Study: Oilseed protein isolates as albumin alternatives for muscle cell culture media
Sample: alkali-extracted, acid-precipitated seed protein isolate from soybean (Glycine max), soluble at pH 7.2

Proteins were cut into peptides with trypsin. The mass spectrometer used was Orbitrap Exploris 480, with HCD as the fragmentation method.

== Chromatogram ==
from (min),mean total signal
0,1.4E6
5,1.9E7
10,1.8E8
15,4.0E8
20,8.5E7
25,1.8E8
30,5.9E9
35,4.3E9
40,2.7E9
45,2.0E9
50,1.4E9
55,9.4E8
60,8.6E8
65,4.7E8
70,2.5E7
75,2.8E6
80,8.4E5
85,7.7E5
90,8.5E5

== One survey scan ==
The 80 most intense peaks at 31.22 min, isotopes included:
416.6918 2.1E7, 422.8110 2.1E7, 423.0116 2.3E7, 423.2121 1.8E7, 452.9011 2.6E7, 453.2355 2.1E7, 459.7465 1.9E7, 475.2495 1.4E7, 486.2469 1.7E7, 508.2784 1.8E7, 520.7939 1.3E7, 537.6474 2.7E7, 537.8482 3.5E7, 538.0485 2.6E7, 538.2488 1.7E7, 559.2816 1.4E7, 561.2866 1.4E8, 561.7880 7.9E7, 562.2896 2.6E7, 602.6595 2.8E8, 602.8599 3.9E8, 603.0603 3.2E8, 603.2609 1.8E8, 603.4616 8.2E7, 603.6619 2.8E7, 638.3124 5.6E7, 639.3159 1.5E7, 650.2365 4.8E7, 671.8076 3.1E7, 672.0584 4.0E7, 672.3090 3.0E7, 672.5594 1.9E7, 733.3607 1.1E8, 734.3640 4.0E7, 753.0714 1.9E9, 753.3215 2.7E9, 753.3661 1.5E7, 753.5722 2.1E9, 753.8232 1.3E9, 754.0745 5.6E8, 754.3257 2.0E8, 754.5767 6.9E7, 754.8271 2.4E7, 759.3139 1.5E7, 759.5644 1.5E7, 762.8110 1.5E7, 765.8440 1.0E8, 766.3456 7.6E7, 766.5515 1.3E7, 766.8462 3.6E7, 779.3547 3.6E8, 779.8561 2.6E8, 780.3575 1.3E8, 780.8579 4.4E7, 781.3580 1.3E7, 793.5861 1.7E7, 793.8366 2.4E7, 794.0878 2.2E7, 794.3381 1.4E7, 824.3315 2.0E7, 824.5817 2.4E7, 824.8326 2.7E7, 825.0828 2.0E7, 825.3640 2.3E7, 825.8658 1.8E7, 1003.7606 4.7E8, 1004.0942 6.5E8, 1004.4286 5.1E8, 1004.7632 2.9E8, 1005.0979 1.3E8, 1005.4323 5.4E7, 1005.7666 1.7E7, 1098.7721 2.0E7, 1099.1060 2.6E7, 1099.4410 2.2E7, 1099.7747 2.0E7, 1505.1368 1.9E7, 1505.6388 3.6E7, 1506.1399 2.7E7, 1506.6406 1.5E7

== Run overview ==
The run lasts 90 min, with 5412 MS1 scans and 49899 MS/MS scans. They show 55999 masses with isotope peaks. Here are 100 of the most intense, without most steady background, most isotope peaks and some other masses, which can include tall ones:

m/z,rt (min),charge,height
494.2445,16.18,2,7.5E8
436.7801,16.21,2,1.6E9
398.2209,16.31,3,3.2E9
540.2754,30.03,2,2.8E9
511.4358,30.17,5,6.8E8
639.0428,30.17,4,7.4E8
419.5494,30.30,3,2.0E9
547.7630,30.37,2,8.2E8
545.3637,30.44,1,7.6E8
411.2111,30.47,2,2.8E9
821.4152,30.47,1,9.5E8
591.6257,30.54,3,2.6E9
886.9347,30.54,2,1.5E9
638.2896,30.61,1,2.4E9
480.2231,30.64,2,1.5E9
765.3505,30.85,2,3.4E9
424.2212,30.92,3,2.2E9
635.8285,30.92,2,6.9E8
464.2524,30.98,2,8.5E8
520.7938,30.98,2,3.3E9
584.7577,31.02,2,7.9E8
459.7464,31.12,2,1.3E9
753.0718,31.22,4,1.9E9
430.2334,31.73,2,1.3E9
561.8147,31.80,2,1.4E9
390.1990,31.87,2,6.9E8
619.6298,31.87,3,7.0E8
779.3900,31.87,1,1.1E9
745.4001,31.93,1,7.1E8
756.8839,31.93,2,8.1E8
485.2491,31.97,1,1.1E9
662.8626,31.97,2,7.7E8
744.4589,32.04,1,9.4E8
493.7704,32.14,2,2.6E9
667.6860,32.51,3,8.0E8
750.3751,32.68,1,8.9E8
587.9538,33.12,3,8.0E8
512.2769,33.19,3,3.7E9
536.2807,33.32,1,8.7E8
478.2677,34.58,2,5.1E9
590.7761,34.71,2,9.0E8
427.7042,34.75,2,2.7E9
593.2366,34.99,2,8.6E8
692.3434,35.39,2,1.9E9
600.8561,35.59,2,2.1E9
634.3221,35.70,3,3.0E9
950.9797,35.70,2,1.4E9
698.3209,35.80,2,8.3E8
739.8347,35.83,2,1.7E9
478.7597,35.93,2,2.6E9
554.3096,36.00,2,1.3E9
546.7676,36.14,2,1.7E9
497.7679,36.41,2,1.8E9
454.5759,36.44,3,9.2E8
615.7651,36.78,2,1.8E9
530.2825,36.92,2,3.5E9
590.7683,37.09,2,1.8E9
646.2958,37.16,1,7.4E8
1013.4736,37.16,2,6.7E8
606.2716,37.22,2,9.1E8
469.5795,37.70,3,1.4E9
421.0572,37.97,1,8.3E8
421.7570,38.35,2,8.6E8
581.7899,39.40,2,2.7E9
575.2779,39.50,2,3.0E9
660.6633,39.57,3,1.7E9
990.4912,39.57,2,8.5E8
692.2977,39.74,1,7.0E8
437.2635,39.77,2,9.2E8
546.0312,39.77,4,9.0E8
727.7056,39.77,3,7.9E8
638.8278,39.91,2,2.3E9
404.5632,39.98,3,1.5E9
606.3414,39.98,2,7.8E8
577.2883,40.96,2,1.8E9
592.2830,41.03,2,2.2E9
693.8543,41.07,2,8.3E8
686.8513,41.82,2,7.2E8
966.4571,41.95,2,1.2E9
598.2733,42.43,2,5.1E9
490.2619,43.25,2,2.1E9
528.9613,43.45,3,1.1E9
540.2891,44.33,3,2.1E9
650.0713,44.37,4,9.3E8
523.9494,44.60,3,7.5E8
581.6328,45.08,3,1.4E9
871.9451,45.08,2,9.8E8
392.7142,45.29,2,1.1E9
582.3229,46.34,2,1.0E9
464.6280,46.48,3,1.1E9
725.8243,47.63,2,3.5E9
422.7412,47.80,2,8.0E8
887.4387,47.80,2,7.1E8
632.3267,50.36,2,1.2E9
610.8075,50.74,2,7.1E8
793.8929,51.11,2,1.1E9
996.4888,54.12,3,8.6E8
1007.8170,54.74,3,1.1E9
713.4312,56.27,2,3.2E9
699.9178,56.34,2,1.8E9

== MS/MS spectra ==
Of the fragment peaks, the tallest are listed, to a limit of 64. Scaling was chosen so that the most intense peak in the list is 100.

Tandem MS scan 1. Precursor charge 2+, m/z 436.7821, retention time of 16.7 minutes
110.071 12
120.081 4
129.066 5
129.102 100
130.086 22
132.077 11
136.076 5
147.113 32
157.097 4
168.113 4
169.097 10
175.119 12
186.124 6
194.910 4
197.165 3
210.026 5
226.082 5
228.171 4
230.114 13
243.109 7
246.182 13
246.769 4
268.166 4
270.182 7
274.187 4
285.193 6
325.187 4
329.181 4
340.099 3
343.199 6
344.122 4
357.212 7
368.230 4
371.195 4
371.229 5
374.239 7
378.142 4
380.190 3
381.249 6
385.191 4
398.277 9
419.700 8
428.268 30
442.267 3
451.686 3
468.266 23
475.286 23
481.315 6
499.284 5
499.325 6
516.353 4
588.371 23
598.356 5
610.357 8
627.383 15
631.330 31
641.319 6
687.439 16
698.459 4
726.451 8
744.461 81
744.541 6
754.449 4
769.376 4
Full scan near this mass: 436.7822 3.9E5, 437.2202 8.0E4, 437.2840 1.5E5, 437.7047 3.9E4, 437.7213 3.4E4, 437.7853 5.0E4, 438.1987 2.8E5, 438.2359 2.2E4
Marked peaks:
147.113 y1 +K
246.182 y2 +V
374.239 y3 +Q
475.286 y4 +T
588.371 y5 +I
687.439 y6 +V
744.461 y7 +G
186.124 b2 +KG
285.193 b3 +V
398.277 b4 +I
499.325 b5 +T
627.383 b6 +Q
726.451 b7 +V
129.102 y1-18
130.086 y1-17
228.171 y2-18
357.212 y3-17
168.113 b2-18
169.097 b2-17
268.166 b3-17
381.249 b4-17
481.315 b5-18
610.357 b6-17
698.459 a7
428.268 parent-17^2
157.097 int(GV)
230.114 int(TQ)
270.182 int(GVI)
325.187 int(ITQ-18)
329.181 int(TQV)
343.199 int(ITQ)
371.229 int(GVIT)
442.267 int(VITQ)
Call: KGVITQVK, firm
Protein: P34 probable thiol protease (P22895)

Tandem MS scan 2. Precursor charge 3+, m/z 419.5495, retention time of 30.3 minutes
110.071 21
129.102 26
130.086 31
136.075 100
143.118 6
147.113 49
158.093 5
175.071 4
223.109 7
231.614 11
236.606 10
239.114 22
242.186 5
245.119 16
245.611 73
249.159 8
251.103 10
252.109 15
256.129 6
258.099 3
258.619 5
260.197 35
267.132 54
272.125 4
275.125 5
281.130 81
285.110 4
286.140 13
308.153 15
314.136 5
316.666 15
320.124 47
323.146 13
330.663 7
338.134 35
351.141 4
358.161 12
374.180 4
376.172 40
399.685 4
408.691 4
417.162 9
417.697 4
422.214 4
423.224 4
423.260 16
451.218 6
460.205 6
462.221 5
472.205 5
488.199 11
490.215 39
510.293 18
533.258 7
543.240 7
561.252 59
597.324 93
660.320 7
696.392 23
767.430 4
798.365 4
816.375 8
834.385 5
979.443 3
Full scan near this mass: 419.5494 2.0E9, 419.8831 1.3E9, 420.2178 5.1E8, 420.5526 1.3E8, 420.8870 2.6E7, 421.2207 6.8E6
Marked peaks:
147.113 y1 +K
260.197 y2 +I
423.260 y3 +Y
510.293 y4 +S
597.324 y5 +S
696.392 y6 +V
767.430 y7 +A
239.114 b2 +TH
376.172 b3 +H
490.215 b4 +N
245.611 b4^2
561.252 b5 +A
281.130 b5^2
660.320 b6 +V
330.663 b6^2
374.180 b7^2 +S
834.385 b8 +S
417.697 b8^2
129.102 y1-18
130.086 y1-17
242.186 y2-18
358.161 b3-18
472.205 b4-18
236.606 b4-18^2
543.240 b5-18
272.125 b5-18^2
816.375 b8-18
408.691 b8-18^2
979.443 b9-18
462.221 a4
533.258 a5
175.071 int(SS)
223.109 int(SY-28)
251.103 int(SY)
252.109 int(HN)
275.125 int(HH)
320.124 int(SSY-18)
323.146 int(HNA)
338.134 int(SSY)
422.214 int(HNAV)
451.218 int(SSYI)
460.205 int(HHNA)
110.071 imm(H)
136.075 imm(Y)
Call: THHNAVSSYIK, firm
Protein: Glycinin G5 (GY5, P04347)

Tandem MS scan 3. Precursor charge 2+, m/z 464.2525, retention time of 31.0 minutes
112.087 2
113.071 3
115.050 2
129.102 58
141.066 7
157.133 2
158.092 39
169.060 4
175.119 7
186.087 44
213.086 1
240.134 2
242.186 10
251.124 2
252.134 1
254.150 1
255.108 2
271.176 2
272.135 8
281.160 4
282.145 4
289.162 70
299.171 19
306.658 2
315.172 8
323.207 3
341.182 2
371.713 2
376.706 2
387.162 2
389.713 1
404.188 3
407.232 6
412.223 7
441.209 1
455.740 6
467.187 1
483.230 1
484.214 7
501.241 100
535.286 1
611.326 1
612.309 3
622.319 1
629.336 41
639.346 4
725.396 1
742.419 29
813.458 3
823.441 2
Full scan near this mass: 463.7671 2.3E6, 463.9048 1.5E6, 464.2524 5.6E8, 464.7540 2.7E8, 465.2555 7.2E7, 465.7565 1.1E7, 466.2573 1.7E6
Marked peaks:
175.119 y1 +R
289.162 y2 +N
404.188 y3 +D
501.241 y4 +P
251.124 y4^2
629.336 y5 +K
315.172 y5^2
742.419 y6 +L
371.713 y6^2
813.458 y7 +A
407.232 y7^2
186.087 b2 +NA
299.171 b3 +L
639.346 b6 +KPD
272.135 y2-17
387.162 y3-17
483.230 y4-18
484.214 y4-17
611.326 y5-18
612.309 y5-17
306.658 y5-17^2
725.396 y6-17
169.060 b2-17
281.160 b3-18
282.145 b3-17
254.150 b5-17^2
622.319 b6-17
158.092 a2
271.176 a3
455.740 parent-17^2
213.086 int(PD)
242.186 int(LK)
341.182 int(KPD)
112.087 imm(R-17)
Call: NALKPDNR, firm
Protein: Glycinin G1 (GY1, P04776) (or a close relative)

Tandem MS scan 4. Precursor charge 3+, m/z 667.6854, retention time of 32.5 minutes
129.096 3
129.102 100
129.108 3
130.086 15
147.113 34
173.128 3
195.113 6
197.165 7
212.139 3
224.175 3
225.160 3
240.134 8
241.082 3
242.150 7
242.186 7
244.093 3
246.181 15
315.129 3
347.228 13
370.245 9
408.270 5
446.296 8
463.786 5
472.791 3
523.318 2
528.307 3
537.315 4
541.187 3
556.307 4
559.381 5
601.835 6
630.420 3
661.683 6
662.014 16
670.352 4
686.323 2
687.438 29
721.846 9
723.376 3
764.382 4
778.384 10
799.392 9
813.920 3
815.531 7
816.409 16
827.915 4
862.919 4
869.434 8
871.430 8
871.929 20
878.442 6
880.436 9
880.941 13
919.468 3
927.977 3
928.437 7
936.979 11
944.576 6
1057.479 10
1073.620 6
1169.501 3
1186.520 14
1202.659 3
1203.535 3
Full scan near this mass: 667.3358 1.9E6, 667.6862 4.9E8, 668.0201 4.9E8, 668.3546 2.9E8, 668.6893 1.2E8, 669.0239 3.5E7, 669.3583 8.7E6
Marked peaks:
147.113 y1 +K
246.181 y2 +V
347.228 y3 +T
446.296 y4 +V
559.381 y5 +I
630.420 y6 +A
687.438 y7 +G
815.531 y8 +K
408.270 y8^2
944.576 y9 +E
472.791 y9^2
1073.620 y10 +E
537.315 y10^2
1202.659 y11 +E
601.835 y11^2
723.376 y13^2 +NE
816.409 y15^2 +GE
880.436 y16^2 +Q
936.979 y17^2 +L
242.186 b2 +KL
370.245 b3 +Q
556.307 b5 +GE
670.352 b6 +N
799.392 b7 +E
928.437 b8 +E
1057.479 b9 +E
1186.520 b10 +E
686.323 b12^2 +KG
721.846 b13^2 +A
778.384 b14^2 +I
827.915 b15^2 +V
878.442 b16^2 +T
927.977 b17^2 +V
129.102 y1-18
130.086 y1-17
463.786 y9-18^2
528.307 y10-18^2
871.430 y16-18^2
871.929 y16-17^2
224.175 b2-18
225.160 b2-17
1169.501 b10-17
869.434 b16-18^2
919.468 b17-17^2
661.683 parent-18^3
662.014 parent-17^3
242.150 int(LQ)
244.093 int(EN)
315.129 int(QGE)
880.941 y16^2 13C
Call: KLQGENEEEEKGAIVTVK, firm
Protein: Glycinin G3 (GY3, P11828)

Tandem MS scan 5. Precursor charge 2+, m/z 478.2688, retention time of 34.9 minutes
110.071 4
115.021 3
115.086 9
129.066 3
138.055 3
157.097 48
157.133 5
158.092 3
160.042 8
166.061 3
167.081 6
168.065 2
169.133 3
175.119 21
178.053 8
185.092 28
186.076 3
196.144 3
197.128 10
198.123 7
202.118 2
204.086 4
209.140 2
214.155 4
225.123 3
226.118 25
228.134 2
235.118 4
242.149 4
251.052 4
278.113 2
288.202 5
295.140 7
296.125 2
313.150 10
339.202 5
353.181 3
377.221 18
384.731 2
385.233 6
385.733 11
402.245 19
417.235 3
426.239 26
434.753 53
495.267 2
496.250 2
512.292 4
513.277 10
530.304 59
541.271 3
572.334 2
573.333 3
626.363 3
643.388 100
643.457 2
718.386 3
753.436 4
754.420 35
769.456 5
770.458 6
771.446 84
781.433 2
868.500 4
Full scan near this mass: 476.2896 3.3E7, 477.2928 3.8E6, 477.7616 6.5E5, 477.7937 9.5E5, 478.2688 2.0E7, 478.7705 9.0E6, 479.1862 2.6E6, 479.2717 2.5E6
Marked peaks:
175.119 y1 +R
288.202 y2 +L
402.245 y3 +N
530.304 y4 +Q
643.388 y5 +L
771.446 y6 +Q
868.500 y7 +P
434.753 y7^2
185.092 b2 +SP
313.150 b3 +Q
426.239 b4 +L
158.092 y1-17
512.292 y4-18
513.277 y4-17
626.363 y5-17
754.420 y6-17
167.081 b2-18
295.140 b3-18
296.125 b3-17
157.097 a2
198.123 int(PQ-28)
214.155 int(QL-28)
226.118 int(PQ)
228.134 int(NL)
242.149 int(QL)
339.202 int(PQL)
Call: SPQLQNLR, firm
Protein: Beta-conglycinin alpha subunit 1 (CG-3, P0DO16)

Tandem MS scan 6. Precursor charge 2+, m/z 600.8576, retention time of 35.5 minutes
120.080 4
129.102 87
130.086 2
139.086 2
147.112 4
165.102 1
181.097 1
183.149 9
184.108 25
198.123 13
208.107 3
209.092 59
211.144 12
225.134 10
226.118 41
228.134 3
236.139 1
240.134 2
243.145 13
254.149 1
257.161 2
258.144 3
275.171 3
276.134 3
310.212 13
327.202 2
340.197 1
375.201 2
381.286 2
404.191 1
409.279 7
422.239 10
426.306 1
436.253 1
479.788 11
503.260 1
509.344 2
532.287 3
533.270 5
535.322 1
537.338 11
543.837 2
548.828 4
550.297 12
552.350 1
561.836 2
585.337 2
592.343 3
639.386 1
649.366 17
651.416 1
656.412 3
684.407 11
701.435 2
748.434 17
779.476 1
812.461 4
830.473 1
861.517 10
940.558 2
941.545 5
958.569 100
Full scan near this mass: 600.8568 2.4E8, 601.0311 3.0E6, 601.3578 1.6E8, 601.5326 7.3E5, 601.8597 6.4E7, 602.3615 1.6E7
Marked peaks:
147.112 y1 +K
275.171 y2 +Q
422.239 y3 +F
550.297 y4 +Q
649.366 y5 +V
748.434 y6 +V
861.517 y7 +L
958.569 y8 +P
479.788 y8^2
543.837 y9^2 +K
243.145 b2 +NK
340.197 b3 +P
552.350 b5 +LV
651.416 b6 +V
779.476 b7 +Q
129.102 y1-18
130.086 y1-17
257.161 y2-18
258.144 y2-17
532.287 y4-18
533.270 y4-17
941.545 y8-17
225.134 b2-18
226.118 b2-17
436.253 b4-17
535.322 b5-17
592.343 parent-17^2
183.149 int(PL-28)
211.144 int(PL)
228.134 int(VQ)
276.134 int(QF)
310.212 int(PLV)
327.202 int(VVQ)
375.201 int(VQF)
404.191 int(QFQ)
409.279 int(PLVV)
503.260 int(VQFQ)
537.338 int(PLVVQ)
684.407 int(PLVVQF)
120.080 imm(F)
Call: NKPLVVQFQK, firm
Protein: Trypsin inhibitor A (KTI3, P01070) (or a close relative)

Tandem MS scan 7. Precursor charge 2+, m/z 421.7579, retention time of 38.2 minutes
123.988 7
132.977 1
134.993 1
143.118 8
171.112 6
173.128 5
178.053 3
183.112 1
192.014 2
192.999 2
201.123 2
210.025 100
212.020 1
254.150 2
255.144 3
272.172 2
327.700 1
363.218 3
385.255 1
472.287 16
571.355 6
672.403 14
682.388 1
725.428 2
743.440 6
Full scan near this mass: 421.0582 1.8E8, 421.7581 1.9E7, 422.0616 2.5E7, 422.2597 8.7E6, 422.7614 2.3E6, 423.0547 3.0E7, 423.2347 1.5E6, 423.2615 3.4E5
Marked peaks:
272.172 y2 +PR
385.255 y3 +L
472.287 y4 +S
672.403 y6 +TV
743.440 y7 +A
171.112 b2 +VA
255.144 y2-17
327.700 y6-18^2
725.428 y7-18
363.218 y7-18^2
254.150 b3-18
143.118 a2
Call: VATVSLPR, firm
Protein: Trypsin (P00761, Sus scrofa), a common contaminant

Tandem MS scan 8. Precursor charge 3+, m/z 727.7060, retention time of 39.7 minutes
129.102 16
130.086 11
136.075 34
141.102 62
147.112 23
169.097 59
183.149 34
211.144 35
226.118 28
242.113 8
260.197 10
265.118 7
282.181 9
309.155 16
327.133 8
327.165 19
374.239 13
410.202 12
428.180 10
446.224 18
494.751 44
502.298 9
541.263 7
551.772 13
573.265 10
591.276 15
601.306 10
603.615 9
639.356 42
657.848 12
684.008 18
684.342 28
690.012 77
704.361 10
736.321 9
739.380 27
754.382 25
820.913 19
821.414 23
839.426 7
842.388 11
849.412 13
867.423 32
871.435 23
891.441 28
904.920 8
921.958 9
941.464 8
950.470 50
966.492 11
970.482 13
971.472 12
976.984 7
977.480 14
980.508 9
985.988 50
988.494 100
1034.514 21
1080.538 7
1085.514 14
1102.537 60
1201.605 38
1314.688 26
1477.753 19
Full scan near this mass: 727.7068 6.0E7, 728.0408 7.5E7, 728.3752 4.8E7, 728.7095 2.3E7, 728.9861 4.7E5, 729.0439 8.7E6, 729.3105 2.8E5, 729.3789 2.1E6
Marked peaks:
147.112 y1 +K
260.197 y2 +L
374.239 y3 +N
502.298 y4 +Q
639.356 y5 +H
754.382 y6 +D
891.441 y7 +H
446.224 y7^2
988.494 y8 +P
494.751 y8^2
1102.537 y9 +N
551.772 y9^2
1201.605 y10 +V
601.306 y10^2
1314.688 y11 +L
657.848 y11^2
1477.753 y12 +Y
739.380 y12^2
820.913 y13^2 +Y
871.435 y14^2 +T
921.958 y15^2 +T
950.470 y16^2 +G
985.988 y17^2 +A
1034.514 y18^2 +P
690.012 y18^3
211.144 b2 +IP
282.181 b3 +A
704.361 b7
867.423 b8 +Y
980.508 b9 +L
129.102 y1-18
130.086 y1-17
970.482 y8-18
971.472 y8-17
1085.514 y9-17
941.464 y16-18^2
976.984 y17-18^2
977.480 y17-17^2
849.412 b8-18
183.149 a2
839.426 a8
141.102 int(PA-28)
169.097 int(PA)
226.118 int(PAG)
265.118 int(TY)
327.133 int(YY)
327.165 int(PAGT)
428.180 int(TYY)
541.263 int(TYYL)
591.276 int(PAGTTY)
136.075 imm(Y)
821.414 y13^2 13C
Call: IPAGTTYYLVNPHDHQNLK, firm
Protein: Beta-conglycinin beta subunit 2 (CG-4, F7J077)

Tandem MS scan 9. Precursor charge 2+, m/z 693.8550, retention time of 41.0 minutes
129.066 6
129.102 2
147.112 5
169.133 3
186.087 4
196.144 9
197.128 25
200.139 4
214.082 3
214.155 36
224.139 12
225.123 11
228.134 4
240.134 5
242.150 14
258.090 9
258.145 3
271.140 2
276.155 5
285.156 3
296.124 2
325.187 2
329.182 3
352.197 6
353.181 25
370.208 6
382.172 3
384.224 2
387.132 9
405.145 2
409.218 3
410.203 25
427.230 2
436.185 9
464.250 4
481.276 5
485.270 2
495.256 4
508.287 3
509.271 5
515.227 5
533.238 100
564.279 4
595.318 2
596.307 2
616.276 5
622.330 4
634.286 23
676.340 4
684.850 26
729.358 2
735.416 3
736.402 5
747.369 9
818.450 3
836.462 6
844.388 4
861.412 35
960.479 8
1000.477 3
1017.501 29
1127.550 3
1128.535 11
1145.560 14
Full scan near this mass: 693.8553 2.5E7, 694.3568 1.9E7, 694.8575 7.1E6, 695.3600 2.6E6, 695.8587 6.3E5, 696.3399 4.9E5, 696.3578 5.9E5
Marked peaks:
147.112 y1 +K
276.155 y2 +E
436.185 y3 +C(+57.02)
533.238 y4 +P
634.286 y5 +T
747.369 y6 +L
861.412 y7 +N
960.479 y8 +V
1017.501 y9 +G
1145.560 y10 +Q
242.150 b2 +QL
370.208 b3 +Q
427.230 b4 +G
129.102 y1-18
258.145 y2-18
515.227 y4-18
616.276 y5-18
729.358 y6-18
844.388 y7-17
1000.477 y9-17
1127.550 y10-18
1128.535 y10-17
564.279 y10-18^2
224.139 b2-18
225.123 b2-17
352.197 b3-18
353.181 b3-17
409.218 b4-18
410.203 b4-17
508.287 b5-18
509.271 b5-17
622.330 b6-18
735.416 b7-18
736.402 b7-17
836.462 b8-18
214.155 a2
684.850 parent-18^2
186.087 int(QG)
200.139 int(NL-28)
228.134 int(NL)
258.090 int(PC(+57.02))
271.140 int(GVN)
285.156 int(QGV)
329.182 int(NLT)
384.224 int(GVNL)
387.132 int(PC(+57.02)E)
Call: QLQGVNLTPC(+57.02)EK, firm
Protein: 2S seed storage albumin protein (P19594)

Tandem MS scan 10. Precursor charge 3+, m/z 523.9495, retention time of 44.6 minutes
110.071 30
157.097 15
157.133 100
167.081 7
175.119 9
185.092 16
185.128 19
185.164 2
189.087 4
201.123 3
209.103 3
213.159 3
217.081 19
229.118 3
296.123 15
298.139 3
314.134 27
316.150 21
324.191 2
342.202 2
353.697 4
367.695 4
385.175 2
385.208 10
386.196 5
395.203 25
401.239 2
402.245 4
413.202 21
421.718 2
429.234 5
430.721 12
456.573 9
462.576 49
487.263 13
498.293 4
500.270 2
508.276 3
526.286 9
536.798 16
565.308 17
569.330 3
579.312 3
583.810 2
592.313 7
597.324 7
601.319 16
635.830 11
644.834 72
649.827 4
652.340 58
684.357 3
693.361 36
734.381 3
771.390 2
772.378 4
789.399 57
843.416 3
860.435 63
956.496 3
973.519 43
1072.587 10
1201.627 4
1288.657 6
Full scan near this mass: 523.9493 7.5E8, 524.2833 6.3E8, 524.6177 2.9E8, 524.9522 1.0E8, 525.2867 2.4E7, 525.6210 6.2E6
Marked peaks:
175.119 y1 +R
402.245 y3 +NL
565.308 y4 +Y
652.340 y5 +S
789.399 y6 +H
395.203 y6^2
860.435 y7 +A
430.721 y7^2
973.519 y8 +L
487.263 y8^2
1072.587 y9 +V
536.798 y9^2
1201.627 y10 +E
601.319 y10^2
1288.657 y11 +S
644.834 y11^2
693.361 y12^2 +P
462.576 y12^3
500.270 y13^3 +I
185.128 b2 +AI
597.324 b6
771.390 y6-18
772.378 y6-17
386.196 y6-18^2
843.416 y7-17
421.718 y7-18^2
956.496 y8-17
592.313 y10-18^2
635.830 y11-18^2
684.357 y12-18^2
579.312 b6-18
157.133 a2
569.330 a6
157.097 int(PS-28)
167.081 int(PS-18)
185.092 int(PS)
185.164 int(VL-28)
189.087 int(SE-28)
201.123 int(EV-28)
209.103 int(AH)
213.159 int(VL)
217.081 int(SE)
229.118 int(EV)
296.123 int(PSE-18)
298.139 int(SEV-18)
314.134 int(PSE)
316.150 int(SEV)
324.191 int(EVL-18)
342.202 int(EVL)
413.202 int(PSEV)
429.234 int(SEVL)
526.286 int(PSEVL)
110.071 imm(H)
Call: AIPSEVLAHSYNLR, firm
Protein: Glycinin G4 (GY4, P02858)

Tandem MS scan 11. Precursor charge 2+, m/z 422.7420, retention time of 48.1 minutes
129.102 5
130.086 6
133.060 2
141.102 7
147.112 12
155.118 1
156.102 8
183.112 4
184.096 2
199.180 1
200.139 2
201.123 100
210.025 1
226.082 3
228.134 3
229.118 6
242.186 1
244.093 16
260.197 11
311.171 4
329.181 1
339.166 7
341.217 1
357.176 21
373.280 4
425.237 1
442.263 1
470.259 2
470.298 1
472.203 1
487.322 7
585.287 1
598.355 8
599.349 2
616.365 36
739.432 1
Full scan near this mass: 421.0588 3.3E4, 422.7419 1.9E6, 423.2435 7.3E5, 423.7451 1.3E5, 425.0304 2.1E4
Marked peaks:
147.112 y1 +K
260.197 y2 +I
373.280 y3 +L
487.322 y4 +N
616.365 y5 +E
229.118 b2 +DI
472.203 b4 +EN
585.287 b5 +L
129.102 y1-18
130.086 y1-17
242.186 y2-18
470.298 y4-17
598.355 y5-18
201.123 a2
200.139 int(NL-28)
226.082 int(EN-18)
228.134 int(NL)
244.093 int(EN)
339.166 int(IEN-18)
341.217 int(NLI)
357.176 int(IEN)
470.259 int(IENL)
Call: DIENLIK, firm
Protein: Beta-conglycinin alpha' subunit (CG-1, P11827)

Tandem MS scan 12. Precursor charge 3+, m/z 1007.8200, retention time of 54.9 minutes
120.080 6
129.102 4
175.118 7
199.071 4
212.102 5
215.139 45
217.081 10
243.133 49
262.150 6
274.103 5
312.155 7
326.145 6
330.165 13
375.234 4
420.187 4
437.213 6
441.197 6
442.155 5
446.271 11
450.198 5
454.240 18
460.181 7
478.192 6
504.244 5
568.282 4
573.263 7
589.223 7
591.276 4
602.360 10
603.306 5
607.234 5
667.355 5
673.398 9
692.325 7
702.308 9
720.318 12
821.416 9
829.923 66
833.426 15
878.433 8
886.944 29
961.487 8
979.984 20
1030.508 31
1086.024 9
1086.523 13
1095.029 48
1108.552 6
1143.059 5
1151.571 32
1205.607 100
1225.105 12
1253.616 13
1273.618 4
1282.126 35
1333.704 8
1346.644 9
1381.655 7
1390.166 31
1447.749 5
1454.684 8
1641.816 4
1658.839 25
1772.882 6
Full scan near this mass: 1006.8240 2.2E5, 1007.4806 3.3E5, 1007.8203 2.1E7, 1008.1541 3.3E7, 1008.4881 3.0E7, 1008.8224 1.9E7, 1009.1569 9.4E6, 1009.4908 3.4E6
Marked peaks:
175.118 y1 +R
262.150 y2 +S
375.234 y3 +L
446.271 y4 +A
602.360 y6 +GV
673.398 y7 +A
833.426 y8 +C(+57.02)
961.487 y9 +Q
1108.552 y10 +F
1205.607 y11 +P
603.306 y11^2
1333.704 y12 +K
667.355 y12^2
1447.749 y13 +N
1658.839 y15 +PN
829.923 y15^2
1772.882 y16 +N
886.944 y16^2
979.984 y17^2 +W
1030.508 y18^2 +T
1151.571 y20^2 +IE
1225.105 y21^2 +F
1253.616 y22^2 +G
1282.126 y23^2 +G
1346.644 y24^2 +E
1390.166 y25^2 +S
1454.684 y26^2 +E
243.133 b2 +IE
330.165 b3 +S
720.318 b7
1641.816 y15-17
821.416 y15-17^2
878.433 y16-17^2
1143.059 y20-17^2
1273.618 y23-17^2
1381.655 y25-17^2
312.155 b3-18
441.197 b4-18
702.308 b7-18
215.139 a2
692.325 a7
199.071 int(ES-18)
212.102 int(NP)
217.081 int(ES)
274.103 int(SEG)
326.145 int(NPN)
454.240 int(PNNK)
120.080 imm(F)
Call: IESEGGFIETWNPNNKPFQC(+57.02)AGVALSR, firm
Protein: Glycinin G2 (GY2, P04405) (or a close relative)

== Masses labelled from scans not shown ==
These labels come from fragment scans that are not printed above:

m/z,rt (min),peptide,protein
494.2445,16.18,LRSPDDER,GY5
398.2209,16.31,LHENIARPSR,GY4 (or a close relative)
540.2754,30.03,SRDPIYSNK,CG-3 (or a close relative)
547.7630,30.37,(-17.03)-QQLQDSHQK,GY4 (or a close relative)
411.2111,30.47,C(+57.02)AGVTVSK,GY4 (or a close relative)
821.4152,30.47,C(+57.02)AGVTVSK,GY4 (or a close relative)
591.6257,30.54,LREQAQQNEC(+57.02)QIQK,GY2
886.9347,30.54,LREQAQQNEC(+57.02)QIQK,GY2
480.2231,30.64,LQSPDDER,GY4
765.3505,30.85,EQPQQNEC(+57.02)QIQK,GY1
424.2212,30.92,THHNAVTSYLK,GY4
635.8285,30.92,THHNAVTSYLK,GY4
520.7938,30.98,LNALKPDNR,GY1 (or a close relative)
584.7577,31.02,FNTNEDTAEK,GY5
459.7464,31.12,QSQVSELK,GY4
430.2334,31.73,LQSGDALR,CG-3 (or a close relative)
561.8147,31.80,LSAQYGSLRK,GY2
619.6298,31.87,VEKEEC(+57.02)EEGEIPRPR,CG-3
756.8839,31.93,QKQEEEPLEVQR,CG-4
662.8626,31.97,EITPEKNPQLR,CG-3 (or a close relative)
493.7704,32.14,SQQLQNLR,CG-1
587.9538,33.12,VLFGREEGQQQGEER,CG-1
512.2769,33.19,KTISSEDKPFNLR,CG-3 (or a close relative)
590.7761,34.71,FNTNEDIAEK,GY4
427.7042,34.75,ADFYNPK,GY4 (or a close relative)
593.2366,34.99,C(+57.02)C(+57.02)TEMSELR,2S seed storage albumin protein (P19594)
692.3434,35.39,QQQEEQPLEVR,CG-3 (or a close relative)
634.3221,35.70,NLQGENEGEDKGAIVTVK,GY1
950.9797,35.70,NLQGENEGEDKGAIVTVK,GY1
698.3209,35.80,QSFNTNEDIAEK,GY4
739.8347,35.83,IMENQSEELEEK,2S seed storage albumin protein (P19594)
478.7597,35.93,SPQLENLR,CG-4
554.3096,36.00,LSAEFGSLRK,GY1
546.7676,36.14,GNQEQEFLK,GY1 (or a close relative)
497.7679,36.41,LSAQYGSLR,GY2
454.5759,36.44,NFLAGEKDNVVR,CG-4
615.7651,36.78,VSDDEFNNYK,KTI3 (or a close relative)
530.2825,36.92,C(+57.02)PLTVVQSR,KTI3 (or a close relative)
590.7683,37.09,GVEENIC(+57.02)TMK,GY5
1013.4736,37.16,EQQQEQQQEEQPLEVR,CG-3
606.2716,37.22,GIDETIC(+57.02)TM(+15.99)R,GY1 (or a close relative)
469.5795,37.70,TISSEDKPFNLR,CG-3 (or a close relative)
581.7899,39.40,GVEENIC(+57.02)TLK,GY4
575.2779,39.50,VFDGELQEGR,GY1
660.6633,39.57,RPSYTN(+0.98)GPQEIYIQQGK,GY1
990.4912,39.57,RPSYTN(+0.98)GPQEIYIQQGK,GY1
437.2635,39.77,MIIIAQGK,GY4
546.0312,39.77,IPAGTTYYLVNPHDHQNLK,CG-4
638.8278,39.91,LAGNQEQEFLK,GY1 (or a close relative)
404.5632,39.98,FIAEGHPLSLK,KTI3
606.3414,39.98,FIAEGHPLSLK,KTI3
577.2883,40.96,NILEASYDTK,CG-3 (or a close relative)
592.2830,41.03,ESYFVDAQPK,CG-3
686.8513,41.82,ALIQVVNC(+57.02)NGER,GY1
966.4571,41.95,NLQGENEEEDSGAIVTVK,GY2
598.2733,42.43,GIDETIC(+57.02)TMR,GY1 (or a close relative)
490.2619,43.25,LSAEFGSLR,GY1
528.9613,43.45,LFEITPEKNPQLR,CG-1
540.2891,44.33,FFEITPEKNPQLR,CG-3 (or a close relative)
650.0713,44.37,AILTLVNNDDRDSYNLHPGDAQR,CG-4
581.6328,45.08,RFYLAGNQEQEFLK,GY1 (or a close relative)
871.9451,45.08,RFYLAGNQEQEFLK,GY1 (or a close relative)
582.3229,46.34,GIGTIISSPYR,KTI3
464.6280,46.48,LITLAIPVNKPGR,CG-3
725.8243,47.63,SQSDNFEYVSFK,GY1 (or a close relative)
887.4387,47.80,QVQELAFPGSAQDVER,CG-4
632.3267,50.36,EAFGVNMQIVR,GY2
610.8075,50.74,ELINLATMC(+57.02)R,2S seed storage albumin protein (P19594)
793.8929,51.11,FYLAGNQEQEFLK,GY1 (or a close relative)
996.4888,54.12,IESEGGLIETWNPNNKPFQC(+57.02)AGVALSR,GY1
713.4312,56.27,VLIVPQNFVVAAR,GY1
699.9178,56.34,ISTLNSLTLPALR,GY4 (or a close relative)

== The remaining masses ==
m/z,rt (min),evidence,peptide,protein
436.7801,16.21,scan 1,KGVITQVK,P34 probable thiol protease (P22895)
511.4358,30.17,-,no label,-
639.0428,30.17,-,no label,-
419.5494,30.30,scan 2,THHNAVSSYIK,GY5
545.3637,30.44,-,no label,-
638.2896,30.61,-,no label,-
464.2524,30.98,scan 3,NALKPDNR,GY1 (or a close relative)
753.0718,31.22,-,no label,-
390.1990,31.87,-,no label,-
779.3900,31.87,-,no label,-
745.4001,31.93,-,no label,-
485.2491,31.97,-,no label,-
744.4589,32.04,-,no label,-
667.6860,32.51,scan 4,KLQGENEEEEKGAIVTVK,GY3
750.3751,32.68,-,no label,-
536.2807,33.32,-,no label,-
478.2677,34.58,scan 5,SPQLQNLR,CG-3
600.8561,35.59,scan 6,NKPLVVQFQK,KTI3 (or a close relative)
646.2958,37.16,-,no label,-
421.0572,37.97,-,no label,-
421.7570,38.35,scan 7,VATVSLPR,"Trypsin (P00761) of Sus scrofa, a contaminant"
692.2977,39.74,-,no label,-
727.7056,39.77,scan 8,IPAGTTYYLVNPHDHQNLK,CG-4
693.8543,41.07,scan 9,QLQGVNLTPC(+57.02)EK,2S seed storage albumin protein (P19594)
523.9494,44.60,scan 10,AIPSEVLAHSYNLR,GY4
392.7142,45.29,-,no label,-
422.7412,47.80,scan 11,DIENLIK,CG-1
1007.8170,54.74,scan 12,IESEGGFIETWNPNNKPFQC(+57.02)AGVALSR,GY2 (or a close relative)

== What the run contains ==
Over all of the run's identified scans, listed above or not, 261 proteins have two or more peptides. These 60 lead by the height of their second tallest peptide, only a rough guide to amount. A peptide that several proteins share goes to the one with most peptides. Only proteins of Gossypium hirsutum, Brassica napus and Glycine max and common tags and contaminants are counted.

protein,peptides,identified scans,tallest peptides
"Beta-conglycinin alpha subunit 1 (CG-3, P0DO16)",224,1614,5.1E9 3.7E9 2.8E9
"Glycinin G1 (GY1, P04776)",266,1670,5.1E9 3.5E9 3.4E9
"Glycinin G4 (GY4, P02858)",203,1417,3.2E9 2.8E9 2.7E9
"Trypsin inhibitor A (KTI3, P01070)",53,418,3.5E9 2.1E9 1.8E9
"Glycinin G2 (GY2, P04405)",177,1301,2.6E9 1.8E9 1.4E9
"Glycinin G5 (GY5, P04347)",116,718,2.0E9 1.8E9 7.9E8
"Beta-conglycinin alpha' subunit (CG-1, P11827)",162,840,2.6E9 1.1E9 8.0E8
"Beta-conglycinin beta subunit 2 (CG-4, F7J077)",119,718,2.6E9 9.3E8 9.2E8
2S seed storage albumin protein (P19594),31,188,1.7E9 8.6E8 8.3E8
"Glycinin G3 (GY3, P11828)",56,261,8.0E8 4.6E8 1.7E8
"Sucrose-binding protein (SBP, Q04672)",105,457,6.3E8 4.0E8 3.2E8
"Trypsin (P00761, Sus scrofa), a common contaminant",9,64,8.6E8 3.5E8 2.5E8
"Lectin (LE1, P05046)",32,249,2.8E8 2.5E8 2.3E8
P34 probable thiol protease (P22895),36,248,1.6E9 2.4E8 1.4E8
"Kunitz-type trypsin inhibitor KTI1 (KTI1, P25272)",22,130,2.8E8 1.8E8 7.5E7
"Napin-type 2S albumin 1 (LOC547892, Q9ZNZ4)",13,73,3.1E8 1.4E8 1.1E8
P24 oleosin isoform B (P29531),18,64,1.3E8 1.3E8 9.0E7
Bowman-Birk type proteinase inhibitor D-II (P01064),18,139,2.0E8 8.6E7 1.8E7
"Cupin type-1 domain-containing protein (GLYMA_10G246500, A0A0R0HYM3)",40,167,1.0E8 8.4E7 7.1E7
"Uncharacterized protein (LOC100798239, I1KYW3)",18,75,1.3E8 7.1E7 5.1E7
"Beta-conglycinin beta subunit 1 (CG-4, P25974)",4,80,7.9E7 6.4E7 1.5E7
"Dehydrin (GLYMA_09G185500, K7LEQ5)",25,75,1.2E8 6.0E7 2.9E7
"Bet v I/Major latex protein domain-containing protein (LOC100527731, C6T588)",14,53,1.4E8 5.9E7 3.8E7
"Seed linoleate 9S-lipoxygenase-3 (LOX1.3, P09186)",56,157,6.2E7 5.8E7 5.7E7
Bowman-Birk type proteinase inhibitor C-II (P01063),5,36,1.3E8 5.6E7 6.9E6
"Seed maturation protein PM30 (PM30, Q9XET0)",9,31,1.3E8 5.5E7 2.1E7
"Seed maturation protein PM31 (PM31, Q9XET1)",18,82,7.8E7 5.0E7 3.8E7
Bowman-Birk type proteinase inhibitor (P01055),14,89,5.8E7 4.7E7 2.6E7
"17.3 kDa class I heat shock protein (HSP17.3-B, P02519) (or a close relative)",3,5,6.1E7 4.7E7 4.5E6
"Knottins-like domain-containing protein (LOC100306228, I1K554)",3,20,9.4E7 4.5E7 1.4E7
"Cupin type-1 domain-containing protein (LOC100813415, I1LHP6)",34,107,6.4E7 4.3E7 3.4E7
Allergen Gly m Bd 28K (Q9AVK8),32,149,4.7E7 4.2E7 3.4E7
"Late embryogenesis abundant protein ECP63-like domain-containing protein (LOC100786618, I1L957)",34,87,8.1E7 4.0E7 4.0E7
"Seed linoleate 13S-lipoxygenase-1 (LOX1.1, P08170)",57,147,3.3E7 2.9E7 2.9E7
"35 kDa seed maturation protein (pGmPM18, Q9ZTY1)",12,31,4.1E7 2.9E7 1.6E7
"Seed maturation protein PM41 (PM41, Q9SWB2)",6,11,3.4E7 2.9E7 2.1E7
"Protein disulfide-isomerase (Gm pdil-1, I7FST9)",42,101,3.7E7 2.8E7 2.5E7
"Seed biotin-containing protein SBP65 (SBP65, Q39846)",32,70,3.5E7 2.8E7 2.7E7
"Seed maturation protein PM25 (PM25, I1NGG4)",22,66,2.7E7 2.6E7 2.4E7
"Seed maturation protein PM22 (PM22, Q9XER5)",12,42,3.0E7 2.6E7 1.6E7
"Uncharacterized protein (LOC100500307, A0A0R0L186)",9,18,3.7E7 2.5E7 9.0E6
"Uncharacterized protein (LOC100809384, A0A0R0J965)",13,32,3.5E7 2.4E7 3.6E6
"Lea protein (LOC732637, Q39873)",22,41,3.2E7 2.2E7 2.1E7
"SMP domain-containing protein (LOC100809281, I1L849)",18,45,4.0E7 2.1E7 1.4E7
"Cupin type-1 domain-containing protein (LOC100780895, K7K4G2)",18,43,3.2E7 2.1E7 1.2E7
"EF-hand domain-containing protein (LOC100792416, K7L8B5)",13,33,4.7E7 2.1E7 1.4E7
"Cupin type-1 domain-containing protein (GLYMA_02G145700, I1JF86)",2,4,2.6E7 2.1E7
"Glyceraldehyde-3-phosphate dehydrogenase (LOC100781161, I1JXG9)",34,90,2.5E7 2.0E7 1.7E7
"RRM domain-containing protein (LOC100796543, K7LP96)",7,19,2.5E7 2.0E7 4.1E6
"Formate dehydrogenase, mitochondrial (LOC100797606, I1N5S0)",25,63,3.5E7 1.9E7 1.3E7
"SMP domain-containing protein (PM24, I1LE41)",11,39,2.7E7 1.9E7 1.5E7
"Oleosin (LOC100301903, C3VHQ8)",7,12,5.6E7 1.9E7 1.6E7
"Basic 7S globulin (BG, P13917)",17,59,4.0E7 1.7E7 1.4E7
"Seed maturation protein PM34 (PM34, A0A0R4J681)",15,31,2.9E7 1.7E7 1.4E7
"Dehydrin (LEA-2-D11, A1KR24)",9,18,3.1E7 1.6E7 1.1E7
"Glutaredoxin-dependent peroxiredoxin (LOC100499771, C6SWE0)",13,24,2.3E7 1.5E7 3.2E6
"Maturation protein pPM32 (PM32, I1M222)",10,18,1.9E7 1.5E7 8.4E6
"Seed biotin-containing protein SBP65 (GLYMA_06G283900, A0A0R0JWF4)",29,69,1.4E7 1.4E7 1.3E7
"Acidic endochitinase (LOC547449, I1NH02)",7,22,1.6E7 1.4E7 1.0E7
"Uncharacterized protein (LOC100306653, C6T0B5)",9,38,2.6E7 1.3E7 1.3E7

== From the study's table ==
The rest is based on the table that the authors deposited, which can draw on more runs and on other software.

# Protein composition of an alkali-extracted soybean (Glycine max) seed protein isolate

Soybean seed proteins were extracted in strong alkali, precipitated at pH 4.5, redissolved at physiological pH and concentrated by ultrafiltration to make a bulk protein isolate. Isolates like this were tested as cheap replacements for recombinant albumin in serum-free media for growing bovine muscle stem cells, an approach relevant to cultured meat.

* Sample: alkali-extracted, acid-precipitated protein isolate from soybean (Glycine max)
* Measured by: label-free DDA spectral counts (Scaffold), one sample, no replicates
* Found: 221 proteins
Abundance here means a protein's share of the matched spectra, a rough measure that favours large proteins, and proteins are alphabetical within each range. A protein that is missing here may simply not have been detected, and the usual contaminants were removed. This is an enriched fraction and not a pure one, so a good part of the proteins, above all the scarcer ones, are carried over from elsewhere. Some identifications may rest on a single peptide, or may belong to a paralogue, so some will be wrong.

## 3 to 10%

| Gene | Description | Annotated in |
| --- | --- | --- |
| CG-1 | Beta-conglycinin alpha' subunit | vacuole and aleurone grain |
| CG-3 | Beta-conglycinin alpha subunit 1 | vacuole and aleurone grain |
| CG-4 | Beta-conglycinin beta subunit 2 | vacuole and aleurone grain |
| GLYMA_13G123500 | Cupin type-1 domain-containing protein |  |
| GY1 | Glycinin G1 | endoplasmic reticulum and protein storage vacuole |
| GY2 | Glycinin G2 | endoplasmic reticulum and protein storage vacuole |
| GY3 | Glycinin G3 | endoplasmic reticulum and protein storage vacuole |
| GY4 | Glycinin G4 | endoplasmic reticulum and protein storage vacuole |
| KTI3 | Trypsin inhibitor A |  |
| Lx3 | Cluster of Lipoxygenase |  |

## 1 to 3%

| Id | Name |
| --- | --- |
| Gly | Cluster of 34 kDa maturing seed protein |
| GLYMA_02G145700 | Cupin type-1 domain-containing protein |
| GLYMA_10G028300 | Cupin type-1 domain-containing protein |
| GLYMA_10G246500 | Cupin type-1 domain-containing protein |
| Gm | Cluster of Protein disulfide-isomerase |
| LE1 | Lectin |
| P19594 | 2S seed storage albumin protein |

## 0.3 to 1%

| Symbol | Name |
| --- | --- |
| BG | Basic 7S globulin |
| D-II | BOWMAN_BIRK domain-containing protein |
| GAPC1 | Cluster of Glyceraldehyde-3-phosphate dehydrogenase |
| GLYMA_05G219400 | ER-binding immunoglobulin protein BiP4 |
| GLYMA_06G283900 | Seed biotin-containing protein SBP65 |
| GLYMA_09G185500 | Dehydrin |
| GLYMA_10G155300 | Uncharacterized protein |
| GLYMA_10G247500 | SMP domain-containing protein |
| GLYMA_11G153800 | Annexin |
| GLYMA_11G252800 | DUF1264 domain-containing protein |
| GLYMA_13G035200 | alcohol dehydrogenase |
| GLYMA_13G291800 | LEA protein |
| GLYMA_19G063400 | Cluster of Oleosin |
| GLYMA_20G147600 | Seed maturation protein PM25 |
| LOC100305847 | Uncharacterized protein |
| LOC100527731 | Bet_v_1 domain-containing protein |
| LOC100780895 | Cupin type-1 domain-containing protein |
| LOC100786618 | Late embryogenesis abundant protein ECP63-like domain-containing protein |
| LOC100792416 | EF-hand domain-containing protein |
| LOC100794313 | Cluster of Formate dehydrogenase, mitochondrial |
| LOC100798239 | Uncharacterized protein |
| LOC100809281 | SMP domain-containing protein |
| LOC100813415 | Cupin type-1 domain-containing protein |
| LOC547892 | Napin-type 2S albumin 1 |
| LOC547931 | Cluster of Beta-amylase |
| LOC732637 | Lea protein |
| P01055 | Bowman-Birk type proteinase inhibitor |
| PGMPM10 | 51 kDa seed maturation protein |
| PGMPM18 | 35 kDa seed maturation protein |
| PM22 | Seed maturation protein PM22 |
| PM31 | Seed maturation protein PM31 |

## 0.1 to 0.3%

| Gene name | Description |
| --- | --- |
| ELF1B | Cluster of EF1_GNE domain-containing protein |
| EU3 | cobW domain-containing protein |
| GLYMA_02G005500 | Cluster of Malate dehydrogenase |
| GLYMA_02G019600 | Uncharacterized protein |
| GLYMA_04G195100 | Cluster of EF1_GNE domain-containing protein |
| GLYMA_04G240800 | Alcohol dehydrogenase 1 |
| GLYMA_05G114900 | Cluster of Elongation factor 1-alpha |
| GLYMA_05G207100 | Glutathione peroxidase |
| GLYMA_06G101500 | Cluster of 14_3_3 domain-containing protein |
| GLYMA_07G115900 | Cluster of Nucleoside diphosphate kinase |
| GLYMA_09G004300 | Cluster of Lactoylglutathione lyase |
| GLYMA_09G158600 | BOWMAN_BIRK domain-containing protein |
| GLYMA_09G192800 | Cluster of Glutaredoxin-dependent peroxiredoxin |
| GLYMA_10G078400 | Thioredoxin-dependent peroxiredoxin |
| GLYMA_10G189900 | EF-hand domain-containing protein |
| GLYMA_11G098700 | Cluster of Peptidyl-prolyl cis-trans isomerase |
| GLYMA_13G073200 | EF1_GNE domain-containing protein |
| GLYMA_13G189500 | Cluster of Cysteine proteinase inhibitor |
| GLYMA_13G237700 | Maturation protein pPM32 |
| GLYMA_13G267900 | Uncharacterized protein |
| GLYMA_14G189400 | Cluster of Fructose-bisphosphate aldolase |
| GLYMA_15G038100 | Triose-phosphate isomerase |
| GLYMA_15G261900 | Phosphoglycerate kinase |
| GLYMA_15G262100 | Cluster of Phosphoglycerate kinase |
| GLYMA_19G190900 | Cluster of Phosphopyruvate hydratase |
| GLYMA_20G164700 | GH18 domain-containing protein |
| GSTL3 | Cluster of Lambda class glutathione S-transferase |
| GSTU18 | Glutathione transferase |
| H-1 | Cluster of Ferritin |
| H4 | G.max mRNA from stress-induced gene (H4) |
| IFR2 | Isoflavone reductase homolog 2 |
| KTI-2 | Kunitz trypsin protease inhibitor |
| LOC100301903 | Cluster of Oleosin |
| LOC100306570 | Cluster of Glutathione peroxidase |
| LOC100306653 | Uncharacterized protein |
| LOC100500307 | Uncharacterized protein |
| LOC100500475 | SHSP domain-containing protein |
| LOC100527742 | Trypsin inhibitor 26 kDa isoform |
| LOC100777195 | Inhibitor I9 domain-containing protein |
| LOC100790112 | UTP--glucose-1-phosphate uridylyltransferase |
| LOC100796147 | Proteasome subunit alpha type |
| LOC100796543 | RRM domain-containing protein |
| LOC100797948 | ATP synthase subunit beta |
| LOC100801440 | Low-temperature-induced 65 kDa protein |
| LOC100804300 | Usp domain-containing protein |
| LOC100805016 | Uncharacterized protein |
| LOC100805754 | Gamma-interferon-inducible lysosomal thiol reductase |
| LOC100809384 | Uncharacterized protein |
| LOC100811997 | Cluster of Calreticulin |
| LOC100817666 | Uncharacterized protein |
| LOC100820616 | Peroxiredoxin |
| LOC547643 | Cluster of 5-methyltetrahydropteroyltriglutamate--homocysteine S-methyltransferase |
| MAT1 | Maturation protein |
| Mdh1 | Cluster of Malate dehydrogenase |
| MP2 | Late embryongenesis abundant protein |
| PM30 | Cluster of Seed maturation protein PM30 |
| PM39 | Low-temperature-induced 65 kDa protein |
| PM41 | Seed maturation protein PM41 |
| rbcL | Ribulose bisphosphate carboxylase large chain |
| RBCS1 | Cluster of Ribulose bisphosphate carboxylase small subunit |
| SCaM-1 | Cluster of Calmodulin |
| SLE2 | Protein SLE2 |
| SOY69 | Actin |
| TENA_E | Probable bifunctional TENA-E protein |

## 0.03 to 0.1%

| Gene name | Name |
| --- | --- |
| ADF1 | Actin depolymerizing factor 1 |
| ANNEXIN | Annexin |
| ATPA | ATP synthase subunit alpha, mitochondrial |
| CHI1A | Chalcone--flavanone isomerase 1A |
| DHAR4 | Cluster of DHAR class glutathione S-transferase |
| DRR1 | Dirigent protein |
| EF1Bgamma3 | Cluster of EF1Bgamma class glutathione S-transferase |
| EU4 | Urease |
| gGmpm9 | Maturation protein |
| GLYMA_01G222100 | S10_plectin domain-containing protein |
| GLYMA_02G014000 | Cluster of Protein disulfide-isomerase |
| GLYMA_03G260900 | Uncharacterized protein |
| GLYMA_04G221300 | Superoxide dismutase |
| GLYMA_05G004300 | Oleosin |
| GLYMA_06G160300 | Knot1 domain-containing protein |
| GLYMA_06G176900 | Cluster of Elongation factor Tu |
| GLYMA_07G020000 | Ribosomal protein L30 ferredoxin-like fold domain-containing protein |
| GLYMA_09G240600 | Uncharacterized protein |
| GLYMA_11G105900 | Cluster of CSD domain-containing protein |
| GLYMA_11G146300 | 60S ribosomal protein L12 |
| GLYMA_12G078100 | RuBisCO large subunit-binding protein subunit alpha, chloroplastic |
| GLYMA_12G182800 | Uncharacterized protein |
| GLYMA_13G176300 | SHSP domain-containing protein |
| GLYMA_13G258500 | Peptidylprolyl isomerase |
| GLYMA_13G318200 | Uncharacterized protein |
| GLYMA_15G119700 | Hydrophob_seed domain-containing protein |
| GLYMA_15G148900 | TCTP domain-containing protein |
| GLYMA_16G048100 | Cluster of Alpha-mannosidase |
| GLYMA_17G137800 | Vacuolar-processing enzyme |
| GLYMA_17G254200 | Thioredoxin domain-containing protein |
| GLYMA_18G157800 | Uncharacterized protein |
| GLYMA_19G177200 | GST N-terminal domain-containing protein |
| GLYMA_19G245400 | Chitinase |
| GLYMA_19G259800 | Uncharacterized protein |
| GLYMA_20G196600 | Oleosin 1 |
| GmPM12 | Dehydrin |
| KTI-3 | Putative Kunitz trypsin protease inhibitor |
| LOC100127411 | Cluster of Profilin |
| LOC100305544 | 60S ribosomal protein L22-2 |
| LOC100305587 | 40S ribosomal protein S19 |
| LOC100305594 | Usp domain-containing protein |
| LOC100306228 | Knot1 domain-containing protein |
| LOC100306353 | Oleosin |
| LOC100306357 | 40S ribosomal protein S28 |
| LOC100306609 | WBb98N11.9 protein |
| LOC100500093 | 40S ribosomal protein S12 |
| LOC100527071 | VOC domain-containing protein |
| LOC100527505 | Protein groES |
| LOC100527579 | Cluster of Ubiquitin-like domain-containing protein |
| LOC100776184 | Cluster of EGF-like domain-containing protein |
| LOC100776354 | 40S ribosomal protein S27 |
| LOC100776864 | Cluster of NAD(P)-bd_dom domain-containing protein |
| LOC100777482 | Cluster of 60S acidic ribosomal protein P0 |
| LOC100777674 | RuBisCO large subunit-binding protein subunit beta, chloroplastic |
| LOC100778498 | Proteasome subunit beta |
| LOC100779390 | Dehydrin |
| LOC100779904 | Histone H4 |
| LOC100779969 | SHSP domain-containing protein |
| LOC100783078 | Isopentenyl-diphosphate Delta-isomerase |
| LOC100785689 | Cluster of CBS domain-containing protein |
| LOC100788468 | Uncharacterized protein |
| LOC100791967 | Cluster of NAC-A/B domain-containing protein |
| LOC100800454 | 50S ribosomal protein L12, chloroplastic |
| LOC100800698 | Stromal 70 kDa heat shock-related protein, chloroplastic |
| LOC100801379 | GTP-binding nuclear protein |
| LOC100802984 | Remorin C-terminal domain-containing protein |
| LOC100803033 | 20 kDa chaperonin, chloroplastic |
| LOC100803124 | Cluster of Proteasome subunit alpha type |
| LOC100808941 | Uncharacterized protein |
| LOC100810258 | Cluster of Allantoinase |
| LOC100810291 | Proteasome subunit beta |
| LOC100813859 | Nodulin-related protein 1 |
| LOC100814078 | Malate dehydrogenase |
| LOC100814192 | PfkB domain-containing protein |
| LOC100815850 | Cluster of Ribosomal_S7 domain-containing protein |
| LOC100817318 | Non-specific lipid-transfer protein |
| LOC100817922 | Cluster of Glutamine synthetase |
| LOC100819942 | Cluster of HATPase_c domain-containing protein |
| LOC100820177 | Histone H2B |
| LOC548014 | Cluster of 40S ribosomal protein SA |
| Q39837 | Albumin-1 |
| SFERH-2 | Ferritin |
| SLE1 | Protein SLE1 |
| SODB | Superoxide dismutase [Fe], chloroplastic |

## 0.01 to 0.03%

| Symbol | Protein |
| --- | --- |
| GLYI-7 | Lactoylglutathione lyase |
| GLYMA_03G242600 | Carrier domain-containing protein |
| GLYMA_06G135800 | 60S acidic ribosomal protein P1 |
| GLYMA_12G027300 | Enoyl-[acyl-carrier-protein] reductase [NADH], chloroplastic |
| LOC100305705 | Histone H2A |
| LOC100306255 | Uncharacterized GPI-anchored protein At5g19230-like domain-containing protein |
| LOC100500058 | ML domain-containing protein |
| LOC100527744 | ADP-ribosylation factor |
| LOC100782808 | RRM domain-containing protein |
| LOC100783652 | Methenyltetrahydrofolate cyclohydrolase |
| LOC100785490 | Superoxide dismutase |
| LOC100785602 | Aspartic proteinase |
| LOC100787207 | Non-reducing end alpha-L-arabinofuranosidase |
| LOC100789914 | Cluster of PPM-type phosphatase domain-containing protein |
| LOC100790481 | Proteasome subunit alpha type |
| LOC100793551 | Proteasome subunit beta |
| LOC100793908 | PKS_ER domain-containing protein |
| LOC100798235 | Tripeptidyl-peptidase II |
| LOC100798469 | RanBD1 domain-containing protein |
| LOC100799108 | Proteasome subunit alpha type |
| LOC100804251 | Tr-type G domain-containing protein |
| LOC547851 | Calnexin homolog |
| PM28 | Seed maturation protein PM28 |
| RPS13 | Ribosomal_S13_N domain-containing protein |
| SOYAP1 | Aspartic proteinase |

The seed storage globulins lead the list: several beta-conglycinin (7S) subunits and glycinin (11S) subunits G1 to G4, with many related cupin-domain proteins behind them. Also prominent are the Kunitz trypsin inhibitor, lipoxygenase and lectin, along with Bowman-Birk protease inhibitors, late embryogenesis abundant proteins and seed maturation proteins typical of mature seed. Protease inhibitors and lectin in such an isolate could matter when it is added to cell culture media. Values are each protein's share of the sample's spectra, not absolute amounts.